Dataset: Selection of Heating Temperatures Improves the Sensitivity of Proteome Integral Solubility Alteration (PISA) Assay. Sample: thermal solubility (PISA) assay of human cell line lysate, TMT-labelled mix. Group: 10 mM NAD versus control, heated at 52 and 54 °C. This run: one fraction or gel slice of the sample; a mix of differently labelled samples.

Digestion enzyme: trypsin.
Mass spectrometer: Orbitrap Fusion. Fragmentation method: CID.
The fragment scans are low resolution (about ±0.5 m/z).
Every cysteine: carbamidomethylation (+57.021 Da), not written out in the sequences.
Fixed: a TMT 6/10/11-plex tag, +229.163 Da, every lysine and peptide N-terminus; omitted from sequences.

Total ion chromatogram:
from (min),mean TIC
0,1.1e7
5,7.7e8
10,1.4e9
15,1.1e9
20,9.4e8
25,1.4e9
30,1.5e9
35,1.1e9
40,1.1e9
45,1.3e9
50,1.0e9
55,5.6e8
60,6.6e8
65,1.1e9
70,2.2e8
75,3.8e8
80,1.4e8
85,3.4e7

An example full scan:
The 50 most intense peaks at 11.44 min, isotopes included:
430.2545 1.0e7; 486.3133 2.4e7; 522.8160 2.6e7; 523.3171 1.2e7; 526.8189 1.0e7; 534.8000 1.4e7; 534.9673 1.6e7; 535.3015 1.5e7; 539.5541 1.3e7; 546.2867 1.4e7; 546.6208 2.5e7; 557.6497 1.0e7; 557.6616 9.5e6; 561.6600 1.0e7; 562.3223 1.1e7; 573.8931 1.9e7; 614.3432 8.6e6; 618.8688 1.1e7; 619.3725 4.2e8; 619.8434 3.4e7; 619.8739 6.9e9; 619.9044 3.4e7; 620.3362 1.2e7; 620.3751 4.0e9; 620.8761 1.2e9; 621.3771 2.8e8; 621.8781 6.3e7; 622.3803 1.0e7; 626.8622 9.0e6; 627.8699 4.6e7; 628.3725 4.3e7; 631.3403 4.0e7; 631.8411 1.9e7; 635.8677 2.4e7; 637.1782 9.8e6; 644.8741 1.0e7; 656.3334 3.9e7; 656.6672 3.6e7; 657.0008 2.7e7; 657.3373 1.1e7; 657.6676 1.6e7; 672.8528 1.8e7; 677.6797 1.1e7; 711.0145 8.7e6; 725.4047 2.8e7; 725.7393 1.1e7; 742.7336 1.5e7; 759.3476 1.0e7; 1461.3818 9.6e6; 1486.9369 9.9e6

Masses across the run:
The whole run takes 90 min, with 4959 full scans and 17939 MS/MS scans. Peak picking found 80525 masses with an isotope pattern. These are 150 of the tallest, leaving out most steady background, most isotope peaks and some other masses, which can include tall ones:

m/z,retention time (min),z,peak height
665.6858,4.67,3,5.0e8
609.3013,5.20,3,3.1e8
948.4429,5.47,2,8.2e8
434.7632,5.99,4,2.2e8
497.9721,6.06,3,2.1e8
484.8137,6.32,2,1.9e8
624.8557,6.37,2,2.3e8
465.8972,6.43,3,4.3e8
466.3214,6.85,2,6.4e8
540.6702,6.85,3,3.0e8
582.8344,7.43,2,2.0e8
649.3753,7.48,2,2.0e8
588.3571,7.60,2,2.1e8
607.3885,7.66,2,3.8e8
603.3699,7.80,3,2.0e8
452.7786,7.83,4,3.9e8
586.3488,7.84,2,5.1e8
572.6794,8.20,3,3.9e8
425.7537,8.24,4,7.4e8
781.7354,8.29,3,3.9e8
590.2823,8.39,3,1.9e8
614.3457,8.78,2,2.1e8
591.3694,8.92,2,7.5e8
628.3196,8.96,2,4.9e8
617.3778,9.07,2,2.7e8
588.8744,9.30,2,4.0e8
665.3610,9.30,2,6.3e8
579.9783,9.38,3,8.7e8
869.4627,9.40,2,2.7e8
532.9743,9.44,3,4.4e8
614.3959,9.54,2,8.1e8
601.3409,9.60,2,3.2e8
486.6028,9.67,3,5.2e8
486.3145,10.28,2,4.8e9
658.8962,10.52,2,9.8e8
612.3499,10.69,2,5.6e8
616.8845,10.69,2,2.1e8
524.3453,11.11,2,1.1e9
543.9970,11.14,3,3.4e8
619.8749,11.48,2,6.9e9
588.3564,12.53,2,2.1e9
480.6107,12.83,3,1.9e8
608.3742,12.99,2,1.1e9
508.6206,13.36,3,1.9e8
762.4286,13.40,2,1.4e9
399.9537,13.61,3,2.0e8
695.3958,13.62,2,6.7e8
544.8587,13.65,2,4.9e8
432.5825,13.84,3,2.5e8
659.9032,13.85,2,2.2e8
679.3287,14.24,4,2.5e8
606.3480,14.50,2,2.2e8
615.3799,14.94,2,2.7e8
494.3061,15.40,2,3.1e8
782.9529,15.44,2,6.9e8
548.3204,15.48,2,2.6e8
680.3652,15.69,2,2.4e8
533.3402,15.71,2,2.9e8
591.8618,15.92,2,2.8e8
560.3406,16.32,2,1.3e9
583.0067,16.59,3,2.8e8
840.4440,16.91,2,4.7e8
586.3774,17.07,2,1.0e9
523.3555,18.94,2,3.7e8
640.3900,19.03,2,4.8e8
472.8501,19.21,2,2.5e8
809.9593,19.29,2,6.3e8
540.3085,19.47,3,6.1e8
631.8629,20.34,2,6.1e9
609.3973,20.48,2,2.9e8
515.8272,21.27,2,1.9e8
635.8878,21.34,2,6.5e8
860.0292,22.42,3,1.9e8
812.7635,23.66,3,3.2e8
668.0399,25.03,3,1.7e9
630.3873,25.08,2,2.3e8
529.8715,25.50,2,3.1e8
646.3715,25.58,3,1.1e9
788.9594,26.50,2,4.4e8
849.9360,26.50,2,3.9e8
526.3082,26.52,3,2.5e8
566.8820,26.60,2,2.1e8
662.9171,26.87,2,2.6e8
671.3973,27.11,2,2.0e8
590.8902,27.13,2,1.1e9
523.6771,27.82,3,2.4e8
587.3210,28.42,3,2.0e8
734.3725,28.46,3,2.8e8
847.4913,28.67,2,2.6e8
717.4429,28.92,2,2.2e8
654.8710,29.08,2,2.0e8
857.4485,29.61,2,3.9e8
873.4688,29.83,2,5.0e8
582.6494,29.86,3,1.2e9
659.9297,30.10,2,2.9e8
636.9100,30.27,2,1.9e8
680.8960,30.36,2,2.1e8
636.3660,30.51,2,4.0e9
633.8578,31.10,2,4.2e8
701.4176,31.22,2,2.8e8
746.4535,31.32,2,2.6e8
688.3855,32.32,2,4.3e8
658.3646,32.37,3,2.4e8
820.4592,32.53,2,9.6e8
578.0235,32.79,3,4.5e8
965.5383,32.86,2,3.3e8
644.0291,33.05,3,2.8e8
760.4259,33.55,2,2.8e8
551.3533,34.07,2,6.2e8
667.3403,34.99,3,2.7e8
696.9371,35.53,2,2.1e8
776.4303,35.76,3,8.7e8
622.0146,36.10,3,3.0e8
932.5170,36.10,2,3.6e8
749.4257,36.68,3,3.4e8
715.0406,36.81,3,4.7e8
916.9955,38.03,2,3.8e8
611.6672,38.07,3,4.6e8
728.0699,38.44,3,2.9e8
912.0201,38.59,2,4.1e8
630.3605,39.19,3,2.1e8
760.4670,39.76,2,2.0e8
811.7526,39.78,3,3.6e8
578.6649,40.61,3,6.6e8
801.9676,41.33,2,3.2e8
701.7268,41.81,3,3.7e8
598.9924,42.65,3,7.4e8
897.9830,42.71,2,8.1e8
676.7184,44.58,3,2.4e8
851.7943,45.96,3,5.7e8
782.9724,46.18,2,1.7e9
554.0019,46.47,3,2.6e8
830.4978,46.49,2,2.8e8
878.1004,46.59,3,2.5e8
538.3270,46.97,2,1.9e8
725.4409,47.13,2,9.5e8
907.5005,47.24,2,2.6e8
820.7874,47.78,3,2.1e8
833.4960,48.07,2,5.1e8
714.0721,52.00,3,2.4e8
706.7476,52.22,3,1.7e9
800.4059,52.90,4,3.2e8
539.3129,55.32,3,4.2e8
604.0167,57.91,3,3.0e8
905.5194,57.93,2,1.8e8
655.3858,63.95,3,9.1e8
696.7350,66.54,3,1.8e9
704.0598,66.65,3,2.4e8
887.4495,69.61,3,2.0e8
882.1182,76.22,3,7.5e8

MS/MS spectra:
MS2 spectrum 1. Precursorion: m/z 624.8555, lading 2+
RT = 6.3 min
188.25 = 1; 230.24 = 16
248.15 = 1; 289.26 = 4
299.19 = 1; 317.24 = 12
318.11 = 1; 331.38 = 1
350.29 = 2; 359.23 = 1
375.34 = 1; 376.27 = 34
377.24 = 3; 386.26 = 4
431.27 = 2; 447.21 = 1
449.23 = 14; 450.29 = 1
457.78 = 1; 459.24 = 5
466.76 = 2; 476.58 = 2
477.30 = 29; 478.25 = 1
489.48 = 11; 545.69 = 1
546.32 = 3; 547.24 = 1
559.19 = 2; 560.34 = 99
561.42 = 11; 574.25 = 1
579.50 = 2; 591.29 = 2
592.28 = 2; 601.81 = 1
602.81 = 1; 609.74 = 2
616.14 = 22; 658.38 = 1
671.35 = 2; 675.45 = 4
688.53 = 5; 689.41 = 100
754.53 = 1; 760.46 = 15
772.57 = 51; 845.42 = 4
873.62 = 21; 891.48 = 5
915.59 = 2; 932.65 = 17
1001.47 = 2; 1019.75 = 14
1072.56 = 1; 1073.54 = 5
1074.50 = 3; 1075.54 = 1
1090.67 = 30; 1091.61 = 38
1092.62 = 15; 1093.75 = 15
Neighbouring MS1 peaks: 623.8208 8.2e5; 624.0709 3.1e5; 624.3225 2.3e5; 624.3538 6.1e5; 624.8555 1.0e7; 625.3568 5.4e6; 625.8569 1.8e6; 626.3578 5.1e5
Putative IDs:
1) SCPDAIK [99%]
Annotation:
mz,ion
289.26,a1
317.24,b1
376.27,y1
377.24,y1 13C
449.23,a2
459.24,b2-18
477.30,b2
478.25,b2 13C
489.48,y2
546.32,a3
560.34,y3
561.42,y3 13C
616.14,parent-18^2
675.45,y4
689.41,b4
760.46,b5
772.57,y5
845.42,a6
873.62,b6
932.65,y6

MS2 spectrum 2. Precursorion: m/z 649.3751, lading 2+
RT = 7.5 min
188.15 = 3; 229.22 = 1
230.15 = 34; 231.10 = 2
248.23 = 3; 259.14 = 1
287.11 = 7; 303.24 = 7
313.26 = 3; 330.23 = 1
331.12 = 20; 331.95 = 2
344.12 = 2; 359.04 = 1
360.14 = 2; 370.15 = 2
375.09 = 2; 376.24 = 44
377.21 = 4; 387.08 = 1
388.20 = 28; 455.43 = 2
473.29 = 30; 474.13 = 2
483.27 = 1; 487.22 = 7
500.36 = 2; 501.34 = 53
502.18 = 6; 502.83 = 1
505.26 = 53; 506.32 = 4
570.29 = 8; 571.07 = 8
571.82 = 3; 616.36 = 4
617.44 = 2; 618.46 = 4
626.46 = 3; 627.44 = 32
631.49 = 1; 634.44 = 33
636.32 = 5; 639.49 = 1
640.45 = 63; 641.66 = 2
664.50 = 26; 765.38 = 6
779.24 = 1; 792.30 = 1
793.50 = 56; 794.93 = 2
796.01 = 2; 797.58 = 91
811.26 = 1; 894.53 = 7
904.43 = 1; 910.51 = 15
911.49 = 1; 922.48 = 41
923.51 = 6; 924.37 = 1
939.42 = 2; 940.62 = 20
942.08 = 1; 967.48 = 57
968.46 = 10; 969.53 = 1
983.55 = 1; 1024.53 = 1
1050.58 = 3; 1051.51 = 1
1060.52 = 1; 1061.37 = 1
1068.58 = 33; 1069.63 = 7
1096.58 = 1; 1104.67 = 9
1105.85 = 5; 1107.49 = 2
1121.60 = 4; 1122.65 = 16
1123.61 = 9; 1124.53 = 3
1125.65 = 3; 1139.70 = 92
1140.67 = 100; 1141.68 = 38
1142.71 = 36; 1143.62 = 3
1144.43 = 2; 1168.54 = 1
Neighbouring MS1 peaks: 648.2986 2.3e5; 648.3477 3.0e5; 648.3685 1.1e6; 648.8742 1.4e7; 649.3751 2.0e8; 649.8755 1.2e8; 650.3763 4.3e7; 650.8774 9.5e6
Putative IDs:
1) TGIYEEK [99%]
Annotation:
mz,ion
303.24,a1
331.12,b1
370.15,b2-18
376.24,y1
377.21,y1 13C
388.20,b2
473.29,a3
487.22,y2-18
501.34,b3
502.18,b3 13C
505.26,y2
506.32,y2 13C
616.36,y3-18
617.44,y3-18 13C
634.44,y3
636.32,a4
640.45,parent-18^2
664.50,b4
765.38,a5
793.50,b5
797.58,y4
894.53,a6
910.51,y5
911.49,y5 13C
922.48,b6
923.51,b6 13C
967.48,y6
968.46,y6 13C

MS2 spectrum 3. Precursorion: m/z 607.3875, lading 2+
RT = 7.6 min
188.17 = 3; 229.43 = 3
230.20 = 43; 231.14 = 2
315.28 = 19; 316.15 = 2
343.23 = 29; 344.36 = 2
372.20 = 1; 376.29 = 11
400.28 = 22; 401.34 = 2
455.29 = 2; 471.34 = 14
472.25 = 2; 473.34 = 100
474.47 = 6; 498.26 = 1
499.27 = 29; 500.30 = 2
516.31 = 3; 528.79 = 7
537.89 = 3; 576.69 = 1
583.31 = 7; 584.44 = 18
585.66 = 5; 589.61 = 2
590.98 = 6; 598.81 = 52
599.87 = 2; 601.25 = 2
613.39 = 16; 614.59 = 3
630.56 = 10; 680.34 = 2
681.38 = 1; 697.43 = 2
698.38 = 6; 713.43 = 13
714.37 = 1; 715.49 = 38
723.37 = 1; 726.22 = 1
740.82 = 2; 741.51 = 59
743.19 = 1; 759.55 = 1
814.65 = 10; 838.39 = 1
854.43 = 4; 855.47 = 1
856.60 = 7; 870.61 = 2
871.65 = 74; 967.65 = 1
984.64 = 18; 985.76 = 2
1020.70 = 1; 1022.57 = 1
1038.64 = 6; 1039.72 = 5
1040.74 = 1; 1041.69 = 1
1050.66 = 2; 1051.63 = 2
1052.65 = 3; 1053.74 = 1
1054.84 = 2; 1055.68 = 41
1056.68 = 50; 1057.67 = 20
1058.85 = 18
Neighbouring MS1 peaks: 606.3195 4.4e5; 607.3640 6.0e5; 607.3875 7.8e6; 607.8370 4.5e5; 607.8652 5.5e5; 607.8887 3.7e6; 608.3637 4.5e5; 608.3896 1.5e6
Putative IDs:
1) IGVNQPK [99%]
Annotation:
mz,ion
315.28,a1
343.23,b1
376.29,y1
400.28,b2
401.34,b2 13C
471.34,a3
473.34,y2
474.47,y2 13C
499.27,b3
500.30,b3 13C
583.31,y3-18
584.44,y3-17
598.81,parent-18^2
613.39,b4
697.43,y4-18
698.38,y4-17
713.43,a5
715.49,y4
741.51,b5
814.65,y5
854.43,y6-17
855.47,y6-17 13C
871.65,y6

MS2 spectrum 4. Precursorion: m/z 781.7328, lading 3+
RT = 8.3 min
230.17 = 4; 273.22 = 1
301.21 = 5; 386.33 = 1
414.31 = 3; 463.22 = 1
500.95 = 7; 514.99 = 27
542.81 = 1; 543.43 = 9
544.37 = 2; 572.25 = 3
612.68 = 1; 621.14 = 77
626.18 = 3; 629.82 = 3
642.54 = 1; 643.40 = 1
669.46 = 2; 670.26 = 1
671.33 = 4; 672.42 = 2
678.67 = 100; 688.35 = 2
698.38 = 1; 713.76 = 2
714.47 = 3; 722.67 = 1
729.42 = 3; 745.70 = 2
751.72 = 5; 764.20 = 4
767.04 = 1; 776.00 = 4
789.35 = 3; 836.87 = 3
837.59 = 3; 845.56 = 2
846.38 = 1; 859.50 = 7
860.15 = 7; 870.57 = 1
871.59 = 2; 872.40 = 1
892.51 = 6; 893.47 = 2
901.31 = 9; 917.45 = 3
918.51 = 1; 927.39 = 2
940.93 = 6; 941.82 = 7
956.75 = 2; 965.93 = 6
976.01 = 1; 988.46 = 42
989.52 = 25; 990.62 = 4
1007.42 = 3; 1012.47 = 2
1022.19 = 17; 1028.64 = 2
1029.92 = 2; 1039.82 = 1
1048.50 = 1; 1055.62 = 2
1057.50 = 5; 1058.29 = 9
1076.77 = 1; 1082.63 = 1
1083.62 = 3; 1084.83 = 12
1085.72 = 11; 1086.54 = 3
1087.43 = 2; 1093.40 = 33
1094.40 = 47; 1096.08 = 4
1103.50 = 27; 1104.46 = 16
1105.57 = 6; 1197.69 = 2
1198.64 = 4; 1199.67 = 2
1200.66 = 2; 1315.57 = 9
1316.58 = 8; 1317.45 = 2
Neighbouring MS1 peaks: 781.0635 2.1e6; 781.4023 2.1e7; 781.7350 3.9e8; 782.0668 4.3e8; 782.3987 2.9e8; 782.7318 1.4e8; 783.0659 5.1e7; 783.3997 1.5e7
Putative IDs:
1) ALEQKPDDAQYYCQR [99%]
Annotation:
mz,ion
301.21,b1
414.31,b2
514.99,b5^2
543.43,b3
544.37,b3 13C
621.14,b7^2
626.18,y4
671.33,b4
672.42,b4 13C
678.67,b8^2
776.00,parent-18^3
789.35,y5
836.87,y11^2
859.50,b11^2
901.31,y12^2
917.45,y6
918.51,y6 13C
940.93,b12^2
988.46,y7
989.52,y7 13C
1022.19,y14^2
1084.83,b14^2
1103.50,y8
1104.46,y8 13C
1315.57,y10
1316.58,y10 13C

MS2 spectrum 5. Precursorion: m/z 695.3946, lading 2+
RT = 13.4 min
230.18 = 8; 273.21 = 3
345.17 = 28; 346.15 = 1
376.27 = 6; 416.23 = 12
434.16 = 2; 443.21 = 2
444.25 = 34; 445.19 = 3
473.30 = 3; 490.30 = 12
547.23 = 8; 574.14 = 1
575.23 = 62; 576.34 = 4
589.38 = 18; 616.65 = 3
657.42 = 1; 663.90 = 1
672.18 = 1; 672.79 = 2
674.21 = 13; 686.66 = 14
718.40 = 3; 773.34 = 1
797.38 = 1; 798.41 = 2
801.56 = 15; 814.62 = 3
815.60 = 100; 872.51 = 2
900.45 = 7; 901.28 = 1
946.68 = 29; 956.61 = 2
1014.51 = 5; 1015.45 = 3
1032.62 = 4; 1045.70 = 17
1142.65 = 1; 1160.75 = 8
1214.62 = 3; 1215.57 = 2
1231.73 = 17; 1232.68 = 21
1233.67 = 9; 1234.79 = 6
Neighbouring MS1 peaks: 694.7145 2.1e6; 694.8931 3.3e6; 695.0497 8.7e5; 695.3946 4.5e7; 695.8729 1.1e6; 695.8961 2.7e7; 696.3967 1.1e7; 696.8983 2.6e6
Putative IDs:
1) DVMPEVNK [99%]
Annotation:
mz,ion
345.17,b1
376.27,y1
416.23,a2
444.25,b2
445.19,b2 13C
473.30,y2-17
490.30,y2
547.23,a3
575.23,b3
576.34,b3 13C
589.38,y3
686.66,parent-18^2
718.40,y4
798.41,y5-17
801.56,b5
815.60,y5
900.45,b6
901.28,b6 13C
946.68,y6
1014.51,b7
1015.45,b7 13C
1045.70,y7

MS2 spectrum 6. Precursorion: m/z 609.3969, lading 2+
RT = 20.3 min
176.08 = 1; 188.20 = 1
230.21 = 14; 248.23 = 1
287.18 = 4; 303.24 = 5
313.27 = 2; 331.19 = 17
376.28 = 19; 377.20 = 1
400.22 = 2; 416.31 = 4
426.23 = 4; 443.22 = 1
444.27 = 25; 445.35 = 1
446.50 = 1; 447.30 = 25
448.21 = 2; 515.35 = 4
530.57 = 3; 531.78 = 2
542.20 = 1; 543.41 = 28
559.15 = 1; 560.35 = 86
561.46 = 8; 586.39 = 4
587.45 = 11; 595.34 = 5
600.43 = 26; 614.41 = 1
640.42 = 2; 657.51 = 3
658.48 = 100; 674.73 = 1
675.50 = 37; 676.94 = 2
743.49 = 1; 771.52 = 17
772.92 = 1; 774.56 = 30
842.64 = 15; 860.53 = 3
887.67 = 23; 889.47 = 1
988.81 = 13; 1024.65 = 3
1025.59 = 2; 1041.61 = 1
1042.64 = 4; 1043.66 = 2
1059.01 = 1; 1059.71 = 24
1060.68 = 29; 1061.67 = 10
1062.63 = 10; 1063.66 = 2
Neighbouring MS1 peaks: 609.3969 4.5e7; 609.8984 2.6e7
Putative IDs:
1) TLVDIAK [95%]
Annotation:
mz,ion
303.24,a1
331.19,b1
376.28,y1
377.20,y1 13C
416.31,a2
426.23,b2-18
444.27,b2
445.35,b2 13C
447.30,y2
448.21,y2 13C
515.35,a3
543.41,b3
560.35,y3
561.46,y3 13C
600.43,parent-18^2
640.42,b4-18
657.51,y4-18
658.48,b4
675.50,y4
771.52,b5
774.56,y5
842.64,b6
887.67,y6

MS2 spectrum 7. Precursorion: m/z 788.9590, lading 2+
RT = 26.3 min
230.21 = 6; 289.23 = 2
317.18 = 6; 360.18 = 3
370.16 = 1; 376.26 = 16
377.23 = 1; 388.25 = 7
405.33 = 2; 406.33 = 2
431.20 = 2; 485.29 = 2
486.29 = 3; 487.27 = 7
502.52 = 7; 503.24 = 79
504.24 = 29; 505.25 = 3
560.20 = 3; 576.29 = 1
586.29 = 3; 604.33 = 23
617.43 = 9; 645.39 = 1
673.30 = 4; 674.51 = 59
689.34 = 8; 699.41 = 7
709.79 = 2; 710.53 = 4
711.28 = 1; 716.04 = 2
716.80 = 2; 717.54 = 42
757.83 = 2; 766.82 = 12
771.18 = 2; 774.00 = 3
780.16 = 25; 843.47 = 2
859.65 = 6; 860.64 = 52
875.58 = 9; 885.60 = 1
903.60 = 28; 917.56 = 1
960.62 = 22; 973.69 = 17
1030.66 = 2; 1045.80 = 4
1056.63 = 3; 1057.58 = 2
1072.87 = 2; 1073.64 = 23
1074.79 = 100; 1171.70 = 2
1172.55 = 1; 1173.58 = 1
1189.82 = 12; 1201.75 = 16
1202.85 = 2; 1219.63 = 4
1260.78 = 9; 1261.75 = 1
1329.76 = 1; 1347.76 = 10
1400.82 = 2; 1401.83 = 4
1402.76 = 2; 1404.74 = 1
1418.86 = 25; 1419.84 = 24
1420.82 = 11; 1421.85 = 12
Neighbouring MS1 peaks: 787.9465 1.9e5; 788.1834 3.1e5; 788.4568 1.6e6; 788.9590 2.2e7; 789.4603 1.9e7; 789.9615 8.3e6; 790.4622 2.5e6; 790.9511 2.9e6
Putative IDs:
1) SADTLWGIQK [99%]
Annotation:
mz,ion
289.23,a1
317.18,b1
360.18,a2
376.26,y1
377.23,y1 13C
388.25,b2
503.24,b3
586.29,b4-18
604.33,b4
617.43,y3
674.51,y4
699.41,b5-18
717.54,b5
780.16,parent-18^2
860.64,y5
875.58,a6
903.60,b6
960.62,b7
973.69,y6
1045.80,a8
1073.64,b8
1074.79,y7
1171.70,y8-18
1172.55,y8-18 13C
1189.82,y8
1201.75,b9
1202.85,b9 13C
1260.78,y9
1261.75,y9 13C

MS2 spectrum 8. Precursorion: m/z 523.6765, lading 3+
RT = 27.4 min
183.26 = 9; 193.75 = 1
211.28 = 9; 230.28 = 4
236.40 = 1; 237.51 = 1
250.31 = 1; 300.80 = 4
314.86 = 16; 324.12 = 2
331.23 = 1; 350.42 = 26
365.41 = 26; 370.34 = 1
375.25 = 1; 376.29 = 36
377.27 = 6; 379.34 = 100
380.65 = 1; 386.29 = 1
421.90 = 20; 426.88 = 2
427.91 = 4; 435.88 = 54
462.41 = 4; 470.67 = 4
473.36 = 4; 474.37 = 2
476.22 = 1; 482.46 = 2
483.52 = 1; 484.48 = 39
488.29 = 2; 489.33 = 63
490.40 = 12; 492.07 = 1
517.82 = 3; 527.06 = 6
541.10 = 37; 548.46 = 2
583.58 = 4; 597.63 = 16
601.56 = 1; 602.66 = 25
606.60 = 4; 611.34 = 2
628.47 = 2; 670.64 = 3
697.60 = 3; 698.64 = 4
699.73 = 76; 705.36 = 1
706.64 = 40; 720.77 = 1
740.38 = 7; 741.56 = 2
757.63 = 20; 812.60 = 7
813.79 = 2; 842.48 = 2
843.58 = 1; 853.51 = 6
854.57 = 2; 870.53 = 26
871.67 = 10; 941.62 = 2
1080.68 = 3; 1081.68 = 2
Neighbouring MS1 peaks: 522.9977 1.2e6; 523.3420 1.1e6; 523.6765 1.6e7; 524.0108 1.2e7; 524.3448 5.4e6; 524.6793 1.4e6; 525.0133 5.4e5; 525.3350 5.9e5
Putative IDs:
1) RLEEIPLIK [99%]
Annotation:
mz,ion
314.86,b3^2
350.42,y4^2
376.29,y1
377.27,y1 13C
379.34,b4^2
435.88,b5^2
462.41,y6-18^2
484.48,b6^2
489.33,y2
490.40,y2 13C
517.82,parent-18^3
541.10,b7^2
583.58,y8-18^2
597.63,b8^2
757.63,b4
812.60,y5
813.79,y5 13C
853.51,b5-17
854.57,b5-17 13C
870.53,b5
871.67,b5 13C
941.62,y6
1080.68,b7
1081.68,b7 13C

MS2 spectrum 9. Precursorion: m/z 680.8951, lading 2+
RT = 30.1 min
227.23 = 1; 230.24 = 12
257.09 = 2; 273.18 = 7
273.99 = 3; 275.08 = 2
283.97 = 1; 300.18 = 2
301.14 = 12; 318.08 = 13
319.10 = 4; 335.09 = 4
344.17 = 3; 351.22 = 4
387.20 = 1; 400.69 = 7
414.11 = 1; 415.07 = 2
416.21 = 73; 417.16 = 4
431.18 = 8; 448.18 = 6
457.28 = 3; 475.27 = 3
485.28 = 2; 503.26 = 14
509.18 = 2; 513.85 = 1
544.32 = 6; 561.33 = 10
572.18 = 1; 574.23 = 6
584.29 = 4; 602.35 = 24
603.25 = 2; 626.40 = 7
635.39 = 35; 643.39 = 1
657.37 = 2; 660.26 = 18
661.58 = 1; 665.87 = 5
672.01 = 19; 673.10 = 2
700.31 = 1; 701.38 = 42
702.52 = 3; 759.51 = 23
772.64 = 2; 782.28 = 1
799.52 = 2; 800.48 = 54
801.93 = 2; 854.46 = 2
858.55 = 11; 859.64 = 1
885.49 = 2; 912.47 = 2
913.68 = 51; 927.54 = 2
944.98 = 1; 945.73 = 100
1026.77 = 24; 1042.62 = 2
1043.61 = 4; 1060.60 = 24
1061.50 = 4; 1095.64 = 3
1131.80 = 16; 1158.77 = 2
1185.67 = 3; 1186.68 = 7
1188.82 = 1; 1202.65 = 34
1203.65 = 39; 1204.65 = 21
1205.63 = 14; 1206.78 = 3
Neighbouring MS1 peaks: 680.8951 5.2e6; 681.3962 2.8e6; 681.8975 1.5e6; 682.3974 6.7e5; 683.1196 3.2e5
Putative IDs:
1) ADSVVVLLCR [99%]
Annotation:
mz,ion
273.18,a1
301.14,b1
318.08,y2-17
335.09,y2
416.21,b2
417.16,b2 13C
431.18,y3-17
448.18,y3
475.27,a3
485.28,b3-18
503.26,b3
544.32,y4-17
561.33,y4
584.29,b4-18
602.35,b4
603.25,b4 13C
660.26,y5
672.01,parent-18^2
701.38,b5
702.52,b5 13C
759.51,y6
800.48,b6
858.55,y7
859.64,y7 13C
913.68,b7
945.73,y8
1026.77,b8
1042.62,y9-18
1043.61,y9-17
1060.60,y9
1061.50,y9 13C
1158.77,a9
1186.68,b9

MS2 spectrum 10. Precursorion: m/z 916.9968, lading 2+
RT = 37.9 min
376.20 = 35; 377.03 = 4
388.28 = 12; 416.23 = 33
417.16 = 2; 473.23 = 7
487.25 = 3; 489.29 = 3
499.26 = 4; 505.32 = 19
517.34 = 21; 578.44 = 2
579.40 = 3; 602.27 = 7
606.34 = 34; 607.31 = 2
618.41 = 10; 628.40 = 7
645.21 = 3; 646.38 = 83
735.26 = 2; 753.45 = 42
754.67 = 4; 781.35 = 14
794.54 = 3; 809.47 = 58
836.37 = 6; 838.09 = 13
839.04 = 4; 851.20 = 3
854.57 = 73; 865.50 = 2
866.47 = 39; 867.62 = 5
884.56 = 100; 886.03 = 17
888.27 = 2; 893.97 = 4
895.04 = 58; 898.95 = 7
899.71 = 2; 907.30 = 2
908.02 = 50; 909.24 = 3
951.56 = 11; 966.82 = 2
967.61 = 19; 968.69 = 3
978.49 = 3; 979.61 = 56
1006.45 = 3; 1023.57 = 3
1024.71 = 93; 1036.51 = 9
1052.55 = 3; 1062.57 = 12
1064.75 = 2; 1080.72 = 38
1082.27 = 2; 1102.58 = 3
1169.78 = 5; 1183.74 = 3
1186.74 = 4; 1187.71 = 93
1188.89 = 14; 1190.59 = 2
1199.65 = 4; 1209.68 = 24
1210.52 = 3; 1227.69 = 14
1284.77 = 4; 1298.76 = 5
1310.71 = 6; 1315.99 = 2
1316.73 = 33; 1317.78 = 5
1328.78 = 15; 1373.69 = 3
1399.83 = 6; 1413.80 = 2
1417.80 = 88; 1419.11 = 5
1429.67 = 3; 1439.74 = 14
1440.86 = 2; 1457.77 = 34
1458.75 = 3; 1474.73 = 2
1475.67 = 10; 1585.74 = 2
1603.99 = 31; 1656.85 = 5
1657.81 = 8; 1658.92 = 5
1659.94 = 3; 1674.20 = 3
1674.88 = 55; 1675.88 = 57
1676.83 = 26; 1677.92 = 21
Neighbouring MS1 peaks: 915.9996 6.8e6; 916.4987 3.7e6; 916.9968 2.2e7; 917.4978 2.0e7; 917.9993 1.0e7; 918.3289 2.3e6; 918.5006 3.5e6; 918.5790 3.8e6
Putative IDs:
1) WTEYGLTFTEK [99%]
Annotation:
mz,ion
376.20,y1
377.03,y1 13C
388.28,a1
416.23,b1
417.16,b1 13C
489.29,a2
499.26,b2-18
505.32,y2
517.34,b2
606.34,y3
607.31,y3 13C
618.41,a3
628.40,b3-18
646.38,b3
753.45,y4
781.35,a4
809.47,b4
854.57,y5
866.47,b5
867.62,b5 13C
908.02,parent-18^2
951.56,a6
967.61,y6
968.69,y6 13C
979.61,b6
1024.71,y7
1062.57,b7-18
1080.72,b7
1169.78,y8-18
1187.71,y8
1188.89,y8 13C
1199.65,a8
1209.68,b8-18
1210.52,b8-18 13C
1227.69,b8
1298.76,y9-18
1310.71,b9-18
1316.73,y9
1317.78,y9 13C
1328.78,b9
1399.83,y10-18
1417.80,y10
1439.74,b10-18
1440.86,b10-18 13C
1457.77,b10
1458.75,b10 13C

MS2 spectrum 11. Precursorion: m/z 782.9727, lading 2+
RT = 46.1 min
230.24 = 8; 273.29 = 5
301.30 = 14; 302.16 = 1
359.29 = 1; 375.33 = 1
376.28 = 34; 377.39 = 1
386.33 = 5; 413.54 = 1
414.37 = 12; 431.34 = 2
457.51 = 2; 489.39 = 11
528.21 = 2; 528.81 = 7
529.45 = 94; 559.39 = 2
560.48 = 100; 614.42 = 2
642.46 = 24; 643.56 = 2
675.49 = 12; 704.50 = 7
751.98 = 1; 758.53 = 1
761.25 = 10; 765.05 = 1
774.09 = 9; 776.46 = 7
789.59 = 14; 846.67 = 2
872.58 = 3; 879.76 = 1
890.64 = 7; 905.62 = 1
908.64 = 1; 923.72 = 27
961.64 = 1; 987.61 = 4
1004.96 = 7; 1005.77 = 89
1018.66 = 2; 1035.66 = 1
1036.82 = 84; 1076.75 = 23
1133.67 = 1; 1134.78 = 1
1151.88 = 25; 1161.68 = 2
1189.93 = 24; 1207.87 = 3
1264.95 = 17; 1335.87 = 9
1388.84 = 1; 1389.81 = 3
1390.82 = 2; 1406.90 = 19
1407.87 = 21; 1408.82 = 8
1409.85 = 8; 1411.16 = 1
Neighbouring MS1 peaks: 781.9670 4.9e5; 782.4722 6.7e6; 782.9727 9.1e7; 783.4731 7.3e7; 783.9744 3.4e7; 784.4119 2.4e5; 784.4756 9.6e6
Putative IDs:
1) AIDLFTDAIK [99%]
Annotation:
mz,ion
273.29,a1
301.30,b1
376.28,y1
377.39,y1 13C
386.33,a2
414.37,b2
489.39,y2
529.45,b3
560.48,y3
642.46,b4
643.56,b4 13C
675.49,y4
774.09,parent-18^2
776.46,y5
789.59,b5
872.58,b6-18
890.64,b6
923.72,y6
987.61,b7-18
1005.77,b7
1018.66,y7-18
1036.82,y7
1076.75,b8
1151.88,y8
1161.68,a9
1189.93,b9
1264.95,y9

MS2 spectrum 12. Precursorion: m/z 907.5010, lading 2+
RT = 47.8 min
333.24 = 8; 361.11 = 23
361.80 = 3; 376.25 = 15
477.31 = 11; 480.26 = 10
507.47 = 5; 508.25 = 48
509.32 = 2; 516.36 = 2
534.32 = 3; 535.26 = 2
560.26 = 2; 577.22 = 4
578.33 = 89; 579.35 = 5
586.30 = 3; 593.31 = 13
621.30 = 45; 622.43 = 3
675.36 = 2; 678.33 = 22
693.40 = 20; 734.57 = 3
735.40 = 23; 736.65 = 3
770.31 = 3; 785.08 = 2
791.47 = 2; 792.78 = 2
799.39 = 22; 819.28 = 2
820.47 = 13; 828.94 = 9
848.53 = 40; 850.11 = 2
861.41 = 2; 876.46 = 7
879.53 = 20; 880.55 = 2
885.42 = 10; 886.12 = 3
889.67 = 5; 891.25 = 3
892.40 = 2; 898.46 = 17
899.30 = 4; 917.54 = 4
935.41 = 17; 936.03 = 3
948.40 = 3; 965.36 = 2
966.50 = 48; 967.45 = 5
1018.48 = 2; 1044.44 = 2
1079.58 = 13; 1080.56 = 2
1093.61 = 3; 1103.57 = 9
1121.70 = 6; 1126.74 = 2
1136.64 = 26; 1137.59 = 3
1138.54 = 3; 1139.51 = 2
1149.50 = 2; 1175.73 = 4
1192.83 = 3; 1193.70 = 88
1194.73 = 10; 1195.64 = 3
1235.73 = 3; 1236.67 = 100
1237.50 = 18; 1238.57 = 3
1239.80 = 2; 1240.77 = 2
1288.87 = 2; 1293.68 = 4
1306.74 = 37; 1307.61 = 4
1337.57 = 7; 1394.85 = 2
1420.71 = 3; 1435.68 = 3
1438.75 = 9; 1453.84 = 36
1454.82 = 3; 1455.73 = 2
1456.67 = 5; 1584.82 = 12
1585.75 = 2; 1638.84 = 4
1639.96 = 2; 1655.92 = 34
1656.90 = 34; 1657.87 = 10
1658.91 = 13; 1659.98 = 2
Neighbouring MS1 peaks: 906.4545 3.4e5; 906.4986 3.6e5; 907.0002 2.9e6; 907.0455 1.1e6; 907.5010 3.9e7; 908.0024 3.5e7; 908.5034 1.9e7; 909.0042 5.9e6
Putative IDs:
1) MFIGGLSWDTTK [99%]
Annotation:
mz,ion
333.24,a1
361.11,b1
376.25,y1
477.31,y2
480.26,a2
508.25,b2
509.32,b2 13C
578.33,y3
579.35,y3 13C
593.31,a3
621.30,b3
622.43,b3 13C
675.36,y4-18
678.33,b4
693.40,y4
735.40,b5
820.47,a6
848.53,b6
861.41,y5-18
879.53,y5
880.55,y5 13C
898.46,parent-18^2
917.54,b7-18
935.41,b7
948.40,y6-18
966.50,y6
967.45,y6 13C
1079.58,y7
1080.56,y7 13C
1093.61,a8
1103.57,b8-18
1121.70,b8
1136.64,y8
1137.59,y8 13C
1193.70,y9
1194.73,y9 13C
1236.67,b9
1237.50,b9 13C
1306.74,y10
1307.61,y10 13C
1337.57,b10
1420.71,b11-18
1435.68,y11-18
1438.75,b11
1453.84,y11
1454.82,y11 13C

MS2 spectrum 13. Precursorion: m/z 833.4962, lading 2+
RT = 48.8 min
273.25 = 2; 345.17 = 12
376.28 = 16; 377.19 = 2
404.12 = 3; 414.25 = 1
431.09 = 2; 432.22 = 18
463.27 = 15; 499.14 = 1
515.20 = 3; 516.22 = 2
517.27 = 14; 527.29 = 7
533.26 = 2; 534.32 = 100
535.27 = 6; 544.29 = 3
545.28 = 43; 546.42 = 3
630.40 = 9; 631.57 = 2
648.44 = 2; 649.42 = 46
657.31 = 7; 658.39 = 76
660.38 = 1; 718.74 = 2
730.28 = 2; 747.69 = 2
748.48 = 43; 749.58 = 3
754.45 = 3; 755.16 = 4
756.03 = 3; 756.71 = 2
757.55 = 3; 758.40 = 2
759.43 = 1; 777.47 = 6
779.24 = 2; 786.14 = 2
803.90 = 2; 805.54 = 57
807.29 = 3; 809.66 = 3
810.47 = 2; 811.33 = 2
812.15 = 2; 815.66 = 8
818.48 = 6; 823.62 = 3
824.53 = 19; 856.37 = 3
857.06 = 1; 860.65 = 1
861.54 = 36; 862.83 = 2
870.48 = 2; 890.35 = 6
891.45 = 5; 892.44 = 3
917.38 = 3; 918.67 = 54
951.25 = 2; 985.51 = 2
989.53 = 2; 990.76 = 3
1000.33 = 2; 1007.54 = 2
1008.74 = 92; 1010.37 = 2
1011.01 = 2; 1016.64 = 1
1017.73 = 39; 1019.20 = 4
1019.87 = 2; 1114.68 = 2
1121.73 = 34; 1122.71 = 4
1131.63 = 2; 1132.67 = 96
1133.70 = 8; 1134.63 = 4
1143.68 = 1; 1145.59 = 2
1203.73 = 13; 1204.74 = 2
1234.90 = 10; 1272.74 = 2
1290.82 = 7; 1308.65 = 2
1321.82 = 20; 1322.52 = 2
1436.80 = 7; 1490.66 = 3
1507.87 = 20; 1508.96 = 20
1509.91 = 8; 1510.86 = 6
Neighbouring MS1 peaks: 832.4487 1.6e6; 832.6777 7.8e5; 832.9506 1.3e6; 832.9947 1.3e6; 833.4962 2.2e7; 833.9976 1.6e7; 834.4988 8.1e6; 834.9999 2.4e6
Putative IDs:
1) DSLIFLVDASK [99%]
Annotation:
mz,ion
345.17,b1
376.28,y1
377.19,y1 13C
432.22,b2
463.27,y2
517.27,a3 or y3-17
527.29,b3-18
534.32,y3
535.27,y3 13C
545.28,b3
546.42,b3 13C
630.40,a4
649.42,y4
658.39,b4
748.48,y5
749.58,y5 13C
777.47,a5
805.54,b5
824.53,parent-18^2
861.54,y6
918.67,b6
1008.74,y7
1017.73,b7
1114.68,b8-18
1121.73,y8
1122.71,y8 13C
1132.67,b8
1133.70,b8 13C
1203.73,b9
1204.74,b9 13C
1234.90,y9
1272.74,b10-18
1290.82,b10
1321.82,y10

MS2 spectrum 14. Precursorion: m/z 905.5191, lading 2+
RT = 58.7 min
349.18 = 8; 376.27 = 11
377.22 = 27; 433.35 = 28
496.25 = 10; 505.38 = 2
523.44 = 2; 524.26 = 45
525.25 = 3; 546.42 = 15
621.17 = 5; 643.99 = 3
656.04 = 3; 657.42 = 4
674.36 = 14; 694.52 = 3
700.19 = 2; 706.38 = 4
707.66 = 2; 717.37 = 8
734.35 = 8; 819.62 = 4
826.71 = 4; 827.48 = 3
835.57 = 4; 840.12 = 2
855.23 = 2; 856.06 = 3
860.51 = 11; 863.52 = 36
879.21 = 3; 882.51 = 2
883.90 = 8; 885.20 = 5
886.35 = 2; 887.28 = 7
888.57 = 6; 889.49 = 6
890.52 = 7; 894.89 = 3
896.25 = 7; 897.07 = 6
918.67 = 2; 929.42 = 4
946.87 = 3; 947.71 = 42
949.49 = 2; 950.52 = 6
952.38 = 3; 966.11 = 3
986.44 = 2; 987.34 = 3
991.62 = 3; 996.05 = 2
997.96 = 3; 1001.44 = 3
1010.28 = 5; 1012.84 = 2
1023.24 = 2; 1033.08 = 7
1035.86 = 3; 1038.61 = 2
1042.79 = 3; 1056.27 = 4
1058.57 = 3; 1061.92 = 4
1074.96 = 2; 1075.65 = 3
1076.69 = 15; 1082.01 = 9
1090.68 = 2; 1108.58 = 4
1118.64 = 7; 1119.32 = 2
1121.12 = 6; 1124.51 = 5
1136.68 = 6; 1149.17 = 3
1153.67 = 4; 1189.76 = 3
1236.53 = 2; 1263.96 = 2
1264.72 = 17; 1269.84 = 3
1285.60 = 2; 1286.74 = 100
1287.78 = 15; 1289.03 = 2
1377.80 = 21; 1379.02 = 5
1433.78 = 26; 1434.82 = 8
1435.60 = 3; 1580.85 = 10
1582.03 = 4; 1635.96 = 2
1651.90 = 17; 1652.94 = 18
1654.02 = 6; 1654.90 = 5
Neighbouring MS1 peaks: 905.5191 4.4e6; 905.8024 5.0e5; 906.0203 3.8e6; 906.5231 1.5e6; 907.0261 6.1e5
Putative IDs:
1) FFPLESWQIGK [99%]
Annotation:
mz,ion
349.18,a1
376.27,y1
377.22,b1
433.35,y2
496.25,a2
524.26,b2
525.25,b2 13C
546.42,y3
657.42,y4-17
674.36,y4
706.38,a4
717.37,y10^2
734.35,b4
860.51,y5
863.52,b5
947.71,y6
950.52,b6
1058.57,y7-18
1076.69,y7
1108.58,a7
1118.64,b7-18
1136.68,b7
1189.76,y8
1264.72,b8
1286.74,y9
1287.78,y9 13C
1377.80,b9
1433.78,y10
1434.82,b10

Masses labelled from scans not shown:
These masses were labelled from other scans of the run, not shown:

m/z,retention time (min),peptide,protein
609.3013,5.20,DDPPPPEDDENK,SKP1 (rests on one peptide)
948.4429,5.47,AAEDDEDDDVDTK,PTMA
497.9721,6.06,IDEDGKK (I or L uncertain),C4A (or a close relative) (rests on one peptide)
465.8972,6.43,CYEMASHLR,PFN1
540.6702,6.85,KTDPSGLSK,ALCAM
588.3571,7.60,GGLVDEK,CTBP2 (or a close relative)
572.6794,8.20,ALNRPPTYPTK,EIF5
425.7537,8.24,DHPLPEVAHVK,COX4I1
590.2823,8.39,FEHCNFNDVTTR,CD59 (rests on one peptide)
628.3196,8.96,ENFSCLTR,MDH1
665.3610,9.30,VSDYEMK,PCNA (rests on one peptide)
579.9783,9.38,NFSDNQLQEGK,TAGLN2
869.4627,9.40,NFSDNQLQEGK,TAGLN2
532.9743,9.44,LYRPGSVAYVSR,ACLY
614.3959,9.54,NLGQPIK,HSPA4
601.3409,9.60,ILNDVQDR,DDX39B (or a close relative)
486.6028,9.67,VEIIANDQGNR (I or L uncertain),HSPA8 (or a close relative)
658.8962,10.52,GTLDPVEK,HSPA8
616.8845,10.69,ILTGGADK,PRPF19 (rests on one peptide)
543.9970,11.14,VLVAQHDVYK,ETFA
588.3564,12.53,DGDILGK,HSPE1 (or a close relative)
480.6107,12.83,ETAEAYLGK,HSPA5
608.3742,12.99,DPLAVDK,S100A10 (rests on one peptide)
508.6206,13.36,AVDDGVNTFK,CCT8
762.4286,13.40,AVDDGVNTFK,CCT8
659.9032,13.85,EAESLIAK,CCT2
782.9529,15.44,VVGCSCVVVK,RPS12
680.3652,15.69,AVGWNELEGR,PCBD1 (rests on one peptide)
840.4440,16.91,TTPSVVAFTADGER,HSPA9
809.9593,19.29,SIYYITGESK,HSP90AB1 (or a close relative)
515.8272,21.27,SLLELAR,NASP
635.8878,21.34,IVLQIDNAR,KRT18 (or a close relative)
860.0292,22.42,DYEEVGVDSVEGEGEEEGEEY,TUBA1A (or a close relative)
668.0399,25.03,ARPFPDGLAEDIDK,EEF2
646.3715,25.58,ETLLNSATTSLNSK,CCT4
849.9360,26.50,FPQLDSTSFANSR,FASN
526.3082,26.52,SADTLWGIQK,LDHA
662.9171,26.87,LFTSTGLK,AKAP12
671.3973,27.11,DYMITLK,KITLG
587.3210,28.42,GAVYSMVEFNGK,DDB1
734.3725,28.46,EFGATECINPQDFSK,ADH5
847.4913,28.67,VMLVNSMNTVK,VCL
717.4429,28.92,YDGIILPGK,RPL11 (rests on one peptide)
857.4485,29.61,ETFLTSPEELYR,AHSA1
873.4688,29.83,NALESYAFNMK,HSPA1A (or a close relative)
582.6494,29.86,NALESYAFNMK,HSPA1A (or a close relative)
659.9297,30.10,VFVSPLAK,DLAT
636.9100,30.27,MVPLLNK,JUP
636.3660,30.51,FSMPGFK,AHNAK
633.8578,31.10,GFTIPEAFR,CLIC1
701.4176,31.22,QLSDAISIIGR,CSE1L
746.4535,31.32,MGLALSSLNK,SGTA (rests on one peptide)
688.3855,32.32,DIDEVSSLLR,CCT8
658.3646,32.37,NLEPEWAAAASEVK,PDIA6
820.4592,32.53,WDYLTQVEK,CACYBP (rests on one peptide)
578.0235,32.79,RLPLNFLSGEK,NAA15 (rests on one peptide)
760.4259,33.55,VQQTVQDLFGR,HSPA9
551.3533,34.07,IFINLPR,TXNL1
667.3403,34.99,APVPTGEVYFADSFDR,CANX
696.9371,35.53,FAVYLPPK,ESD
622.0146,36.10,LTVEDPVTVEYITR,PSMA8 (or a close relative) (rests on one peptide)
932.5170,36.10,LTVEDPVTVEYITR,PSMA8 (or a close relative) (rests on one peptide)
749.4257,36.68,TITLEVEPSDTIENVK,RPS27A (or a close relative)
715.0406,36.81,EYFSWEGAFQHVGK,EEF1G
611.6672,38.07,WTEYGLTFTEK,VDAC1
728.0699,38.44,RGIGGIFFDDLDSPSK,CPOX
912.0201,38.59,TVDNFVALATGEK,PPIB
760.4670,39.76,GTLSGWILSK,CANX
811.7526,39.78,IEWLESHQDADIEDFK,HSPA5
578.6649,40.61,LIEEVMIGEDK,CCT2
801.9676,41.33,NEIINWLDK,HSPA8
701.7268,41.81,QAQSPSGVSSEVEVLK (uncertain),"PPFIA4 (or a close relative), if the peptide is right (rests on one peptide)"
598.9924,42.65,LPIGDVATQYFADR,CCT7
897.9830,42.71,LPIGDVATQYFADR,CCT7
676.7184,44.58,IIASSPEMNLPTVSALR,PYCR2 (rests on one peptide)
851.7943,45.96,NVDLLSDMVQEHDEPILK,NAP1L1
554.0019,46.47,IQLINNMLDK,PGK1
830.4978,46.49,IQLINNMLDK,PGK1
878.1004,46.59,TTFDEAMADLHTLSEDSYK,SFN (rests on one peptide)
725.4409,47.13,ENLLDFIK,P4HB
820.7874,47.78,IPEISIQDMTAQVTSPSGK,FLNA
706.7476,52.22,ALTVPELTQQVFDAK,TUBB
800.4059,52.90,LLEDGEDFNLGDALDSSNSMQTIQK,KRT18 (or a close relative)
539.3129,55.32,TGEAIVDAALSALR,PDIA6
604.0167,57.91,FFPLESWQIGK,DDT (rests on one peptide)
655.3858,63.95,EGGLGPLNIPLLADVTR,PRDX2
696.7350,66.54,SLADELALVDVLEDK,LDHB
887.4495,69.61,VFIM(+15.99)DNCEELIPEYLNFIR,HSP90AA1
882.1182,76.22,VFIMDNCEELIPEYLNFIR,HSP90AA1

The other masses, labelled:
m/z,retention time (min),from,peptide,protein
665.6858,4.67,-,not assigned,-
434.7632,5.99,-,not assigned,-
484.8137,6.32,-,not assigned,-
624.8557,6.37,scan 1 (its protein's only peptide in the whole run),SCPDAIK,CD9 (rests on one peptide)
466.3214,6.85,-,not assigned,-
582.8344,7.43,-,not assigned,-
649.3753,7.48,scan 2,TGIYEEK,CANX
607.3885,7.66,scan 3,IGVNQPK,CCT2
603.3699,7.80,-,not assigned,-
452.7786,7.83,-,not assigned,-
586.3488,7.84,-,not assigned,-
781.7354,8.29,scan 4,ALEQKPDDAQYYCQR,SUGT1 (or a close relative)
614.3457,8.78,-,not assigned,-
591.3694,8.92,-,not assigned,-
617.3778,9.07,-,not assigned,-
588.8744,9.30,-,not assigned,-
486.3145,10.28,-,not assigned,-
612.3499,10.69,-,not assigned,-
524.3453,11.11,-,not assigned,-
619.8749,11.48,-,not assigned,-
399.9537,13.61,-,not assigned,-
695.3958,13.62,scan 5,DVMPEVNK,GPI
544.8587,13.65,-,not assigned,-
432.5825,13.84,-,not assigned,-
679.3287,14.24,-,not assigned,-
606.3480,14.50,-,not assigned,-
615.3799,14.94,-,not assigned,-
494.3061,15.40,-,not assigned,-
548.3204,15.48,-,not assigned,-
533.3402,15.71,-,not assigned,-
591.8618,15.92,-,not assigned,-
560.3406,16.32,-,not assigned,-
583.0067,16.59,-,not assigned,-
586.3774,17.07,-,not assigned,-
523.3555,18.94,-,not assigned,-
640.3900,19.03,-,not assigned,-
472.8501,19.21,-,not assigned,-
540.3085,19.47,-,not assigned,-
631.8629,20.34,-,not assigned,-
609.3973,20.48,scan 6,TLVDIAK,CCT7 (or a close relative)
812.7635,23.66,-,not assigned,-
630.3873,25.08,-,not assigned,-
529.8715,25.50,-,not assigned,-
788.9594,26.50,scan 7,SADTLWGIQK,LDHA
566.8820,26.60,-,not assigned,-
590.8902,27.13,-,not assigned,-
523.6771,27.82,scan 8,RLEEIPLIK,EIF3A
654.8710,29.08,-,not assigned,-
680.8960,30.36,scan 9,ADSVVVLLCR,UPF1
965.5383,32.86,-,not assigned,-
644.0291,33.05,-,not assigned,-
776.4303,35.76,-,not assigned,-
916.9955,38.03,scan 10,WTEYGLTFTEK,VDAC1
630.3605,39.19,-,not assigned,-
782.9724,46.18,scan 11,AIDLFTDAIK,ST13 (or a close relative)
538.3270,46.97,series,"likely an ethoxylated polymer, one of a series 44.026 Da apart in neutral mass",-
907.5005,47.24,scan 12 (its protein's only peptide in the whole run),MFIGGLSWDTTK,HNRNPD (rests on one peptide)
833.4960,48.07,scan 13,DSLIFLVDASK,XRCC6
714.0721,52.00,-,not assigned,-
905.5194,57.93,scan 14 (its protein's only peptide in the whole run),FFPLESWQIGK,DDT (rests on one peptide)
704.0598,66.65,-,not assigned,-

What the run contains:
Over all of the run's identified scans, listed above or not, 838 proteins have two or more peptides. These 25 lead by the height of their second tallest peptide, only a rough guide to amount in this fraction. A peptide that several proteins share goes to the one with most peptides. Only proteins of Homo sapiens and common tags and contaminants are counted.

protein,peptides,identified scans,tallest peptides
"Heat shock protein HSP 90-alpha (HSP90AA1, P07900)",5,62,3.3e9 7.5e8 1.4e8
"Heat shock cognate 71 kDa protein (HSPA8, P11142)",12,26,9.8e8 5.2e8 3.2e8
"Heat shock 70 kDa protein 1A (HSPA1A, P0DMV8)",6,25,1.2e9 4.9e8 6.8e7
"T-complex protein 1 subunit theta (CCT8, P50990)",5,14,1.4e9 4.3e8 8.1e7
"Fatty acid synthase (FASN, P49327)",16,33,7.5e8 3.9e8 1.6e8
"T-complex protein 1 subunit beta (CCT2, P78371)",10,89,6.6e8 3.8e8 2.2e8
"Tubulin beta chain (TUBB, P07437)",8,73,1.7e9 3.6e8 1.0e8
"Keratin, type I cytoskeletal 18 (KRT18, P05783)",9,80,6.5e8 3.2e8 2.1e8
"T-complex protein 1 subunit eta (CCT7, Q99832)",5,11,8.1e8 2.9e8 5.9e7
"ATP-citrate synthase (ACLY, P53396)",3,19,4.4e8 2.8e8 7.5e7
"Stress-70 protein, mitochondrial (HSPA9, P38646)",5,12,4.7e8 2.8e8 5.9e7
"Protein disulfide-isomerase A6 (PDIA6, Q15084)",3,14,4.2e8 2.4e8 8.2e6
"Malate dehydrogenase, cytoplasmic (MDH1, P40925)",3,3,4.9e8 2.3e8 1.4e7
"Calnexin (CANX, P27824)",7,20,2.7e8 2.0e8 2.0e8
"Endoplasmic reticulum chaperone BiP (HSPA5, P11021)",4,29,3.6e8 1.9e8 9.4e7
"L-lactate dehydrogenase A chain (LDHA, P00338)",2,11,4.4e8 1.8e8
"Glyceraldehyde-3-phosphate dehydrogenase (GAPDH, P04406)",12,37,9.2e8 1.6e8 6.4e7
"Neuroblast differentiation-associated protein AHNAK (AHNAK, Q09666)",17,29,4.0e9 1.5e8 2.7e7
"Heat shock protein HSP 90-beta (HSP90AB1, P08238)",16,41,6.3e8 1.3e8 1.0e8
"Small ribosomal subunit protein eS12 (RPS12, P25398)",3,8,6.9e8 1.3e8 8.3e6
"CD166 antigen (ALCAM, Q13740)",5,6,3.0e8 1.3e8 2.5e7
"Dolichyl-diphosphooligosaccharide--protein glycosyltransferase subunit 1 (RPN1, P04843)",5,12,1.2e8 1.2e8 5.3e7
"Transferrin receptor protein 1 (TFRC, P02786)",5,27,1.4e8 1.1e8 3.1e7
"Profilin-1 (PFN1, P07737)",4,10,4.3e8 1.1e8 9.0e6
"Stomatin-like protein 2, mitochondrial (STOML2, Q9UJZ1)",2,8,1.5e8 1.1e8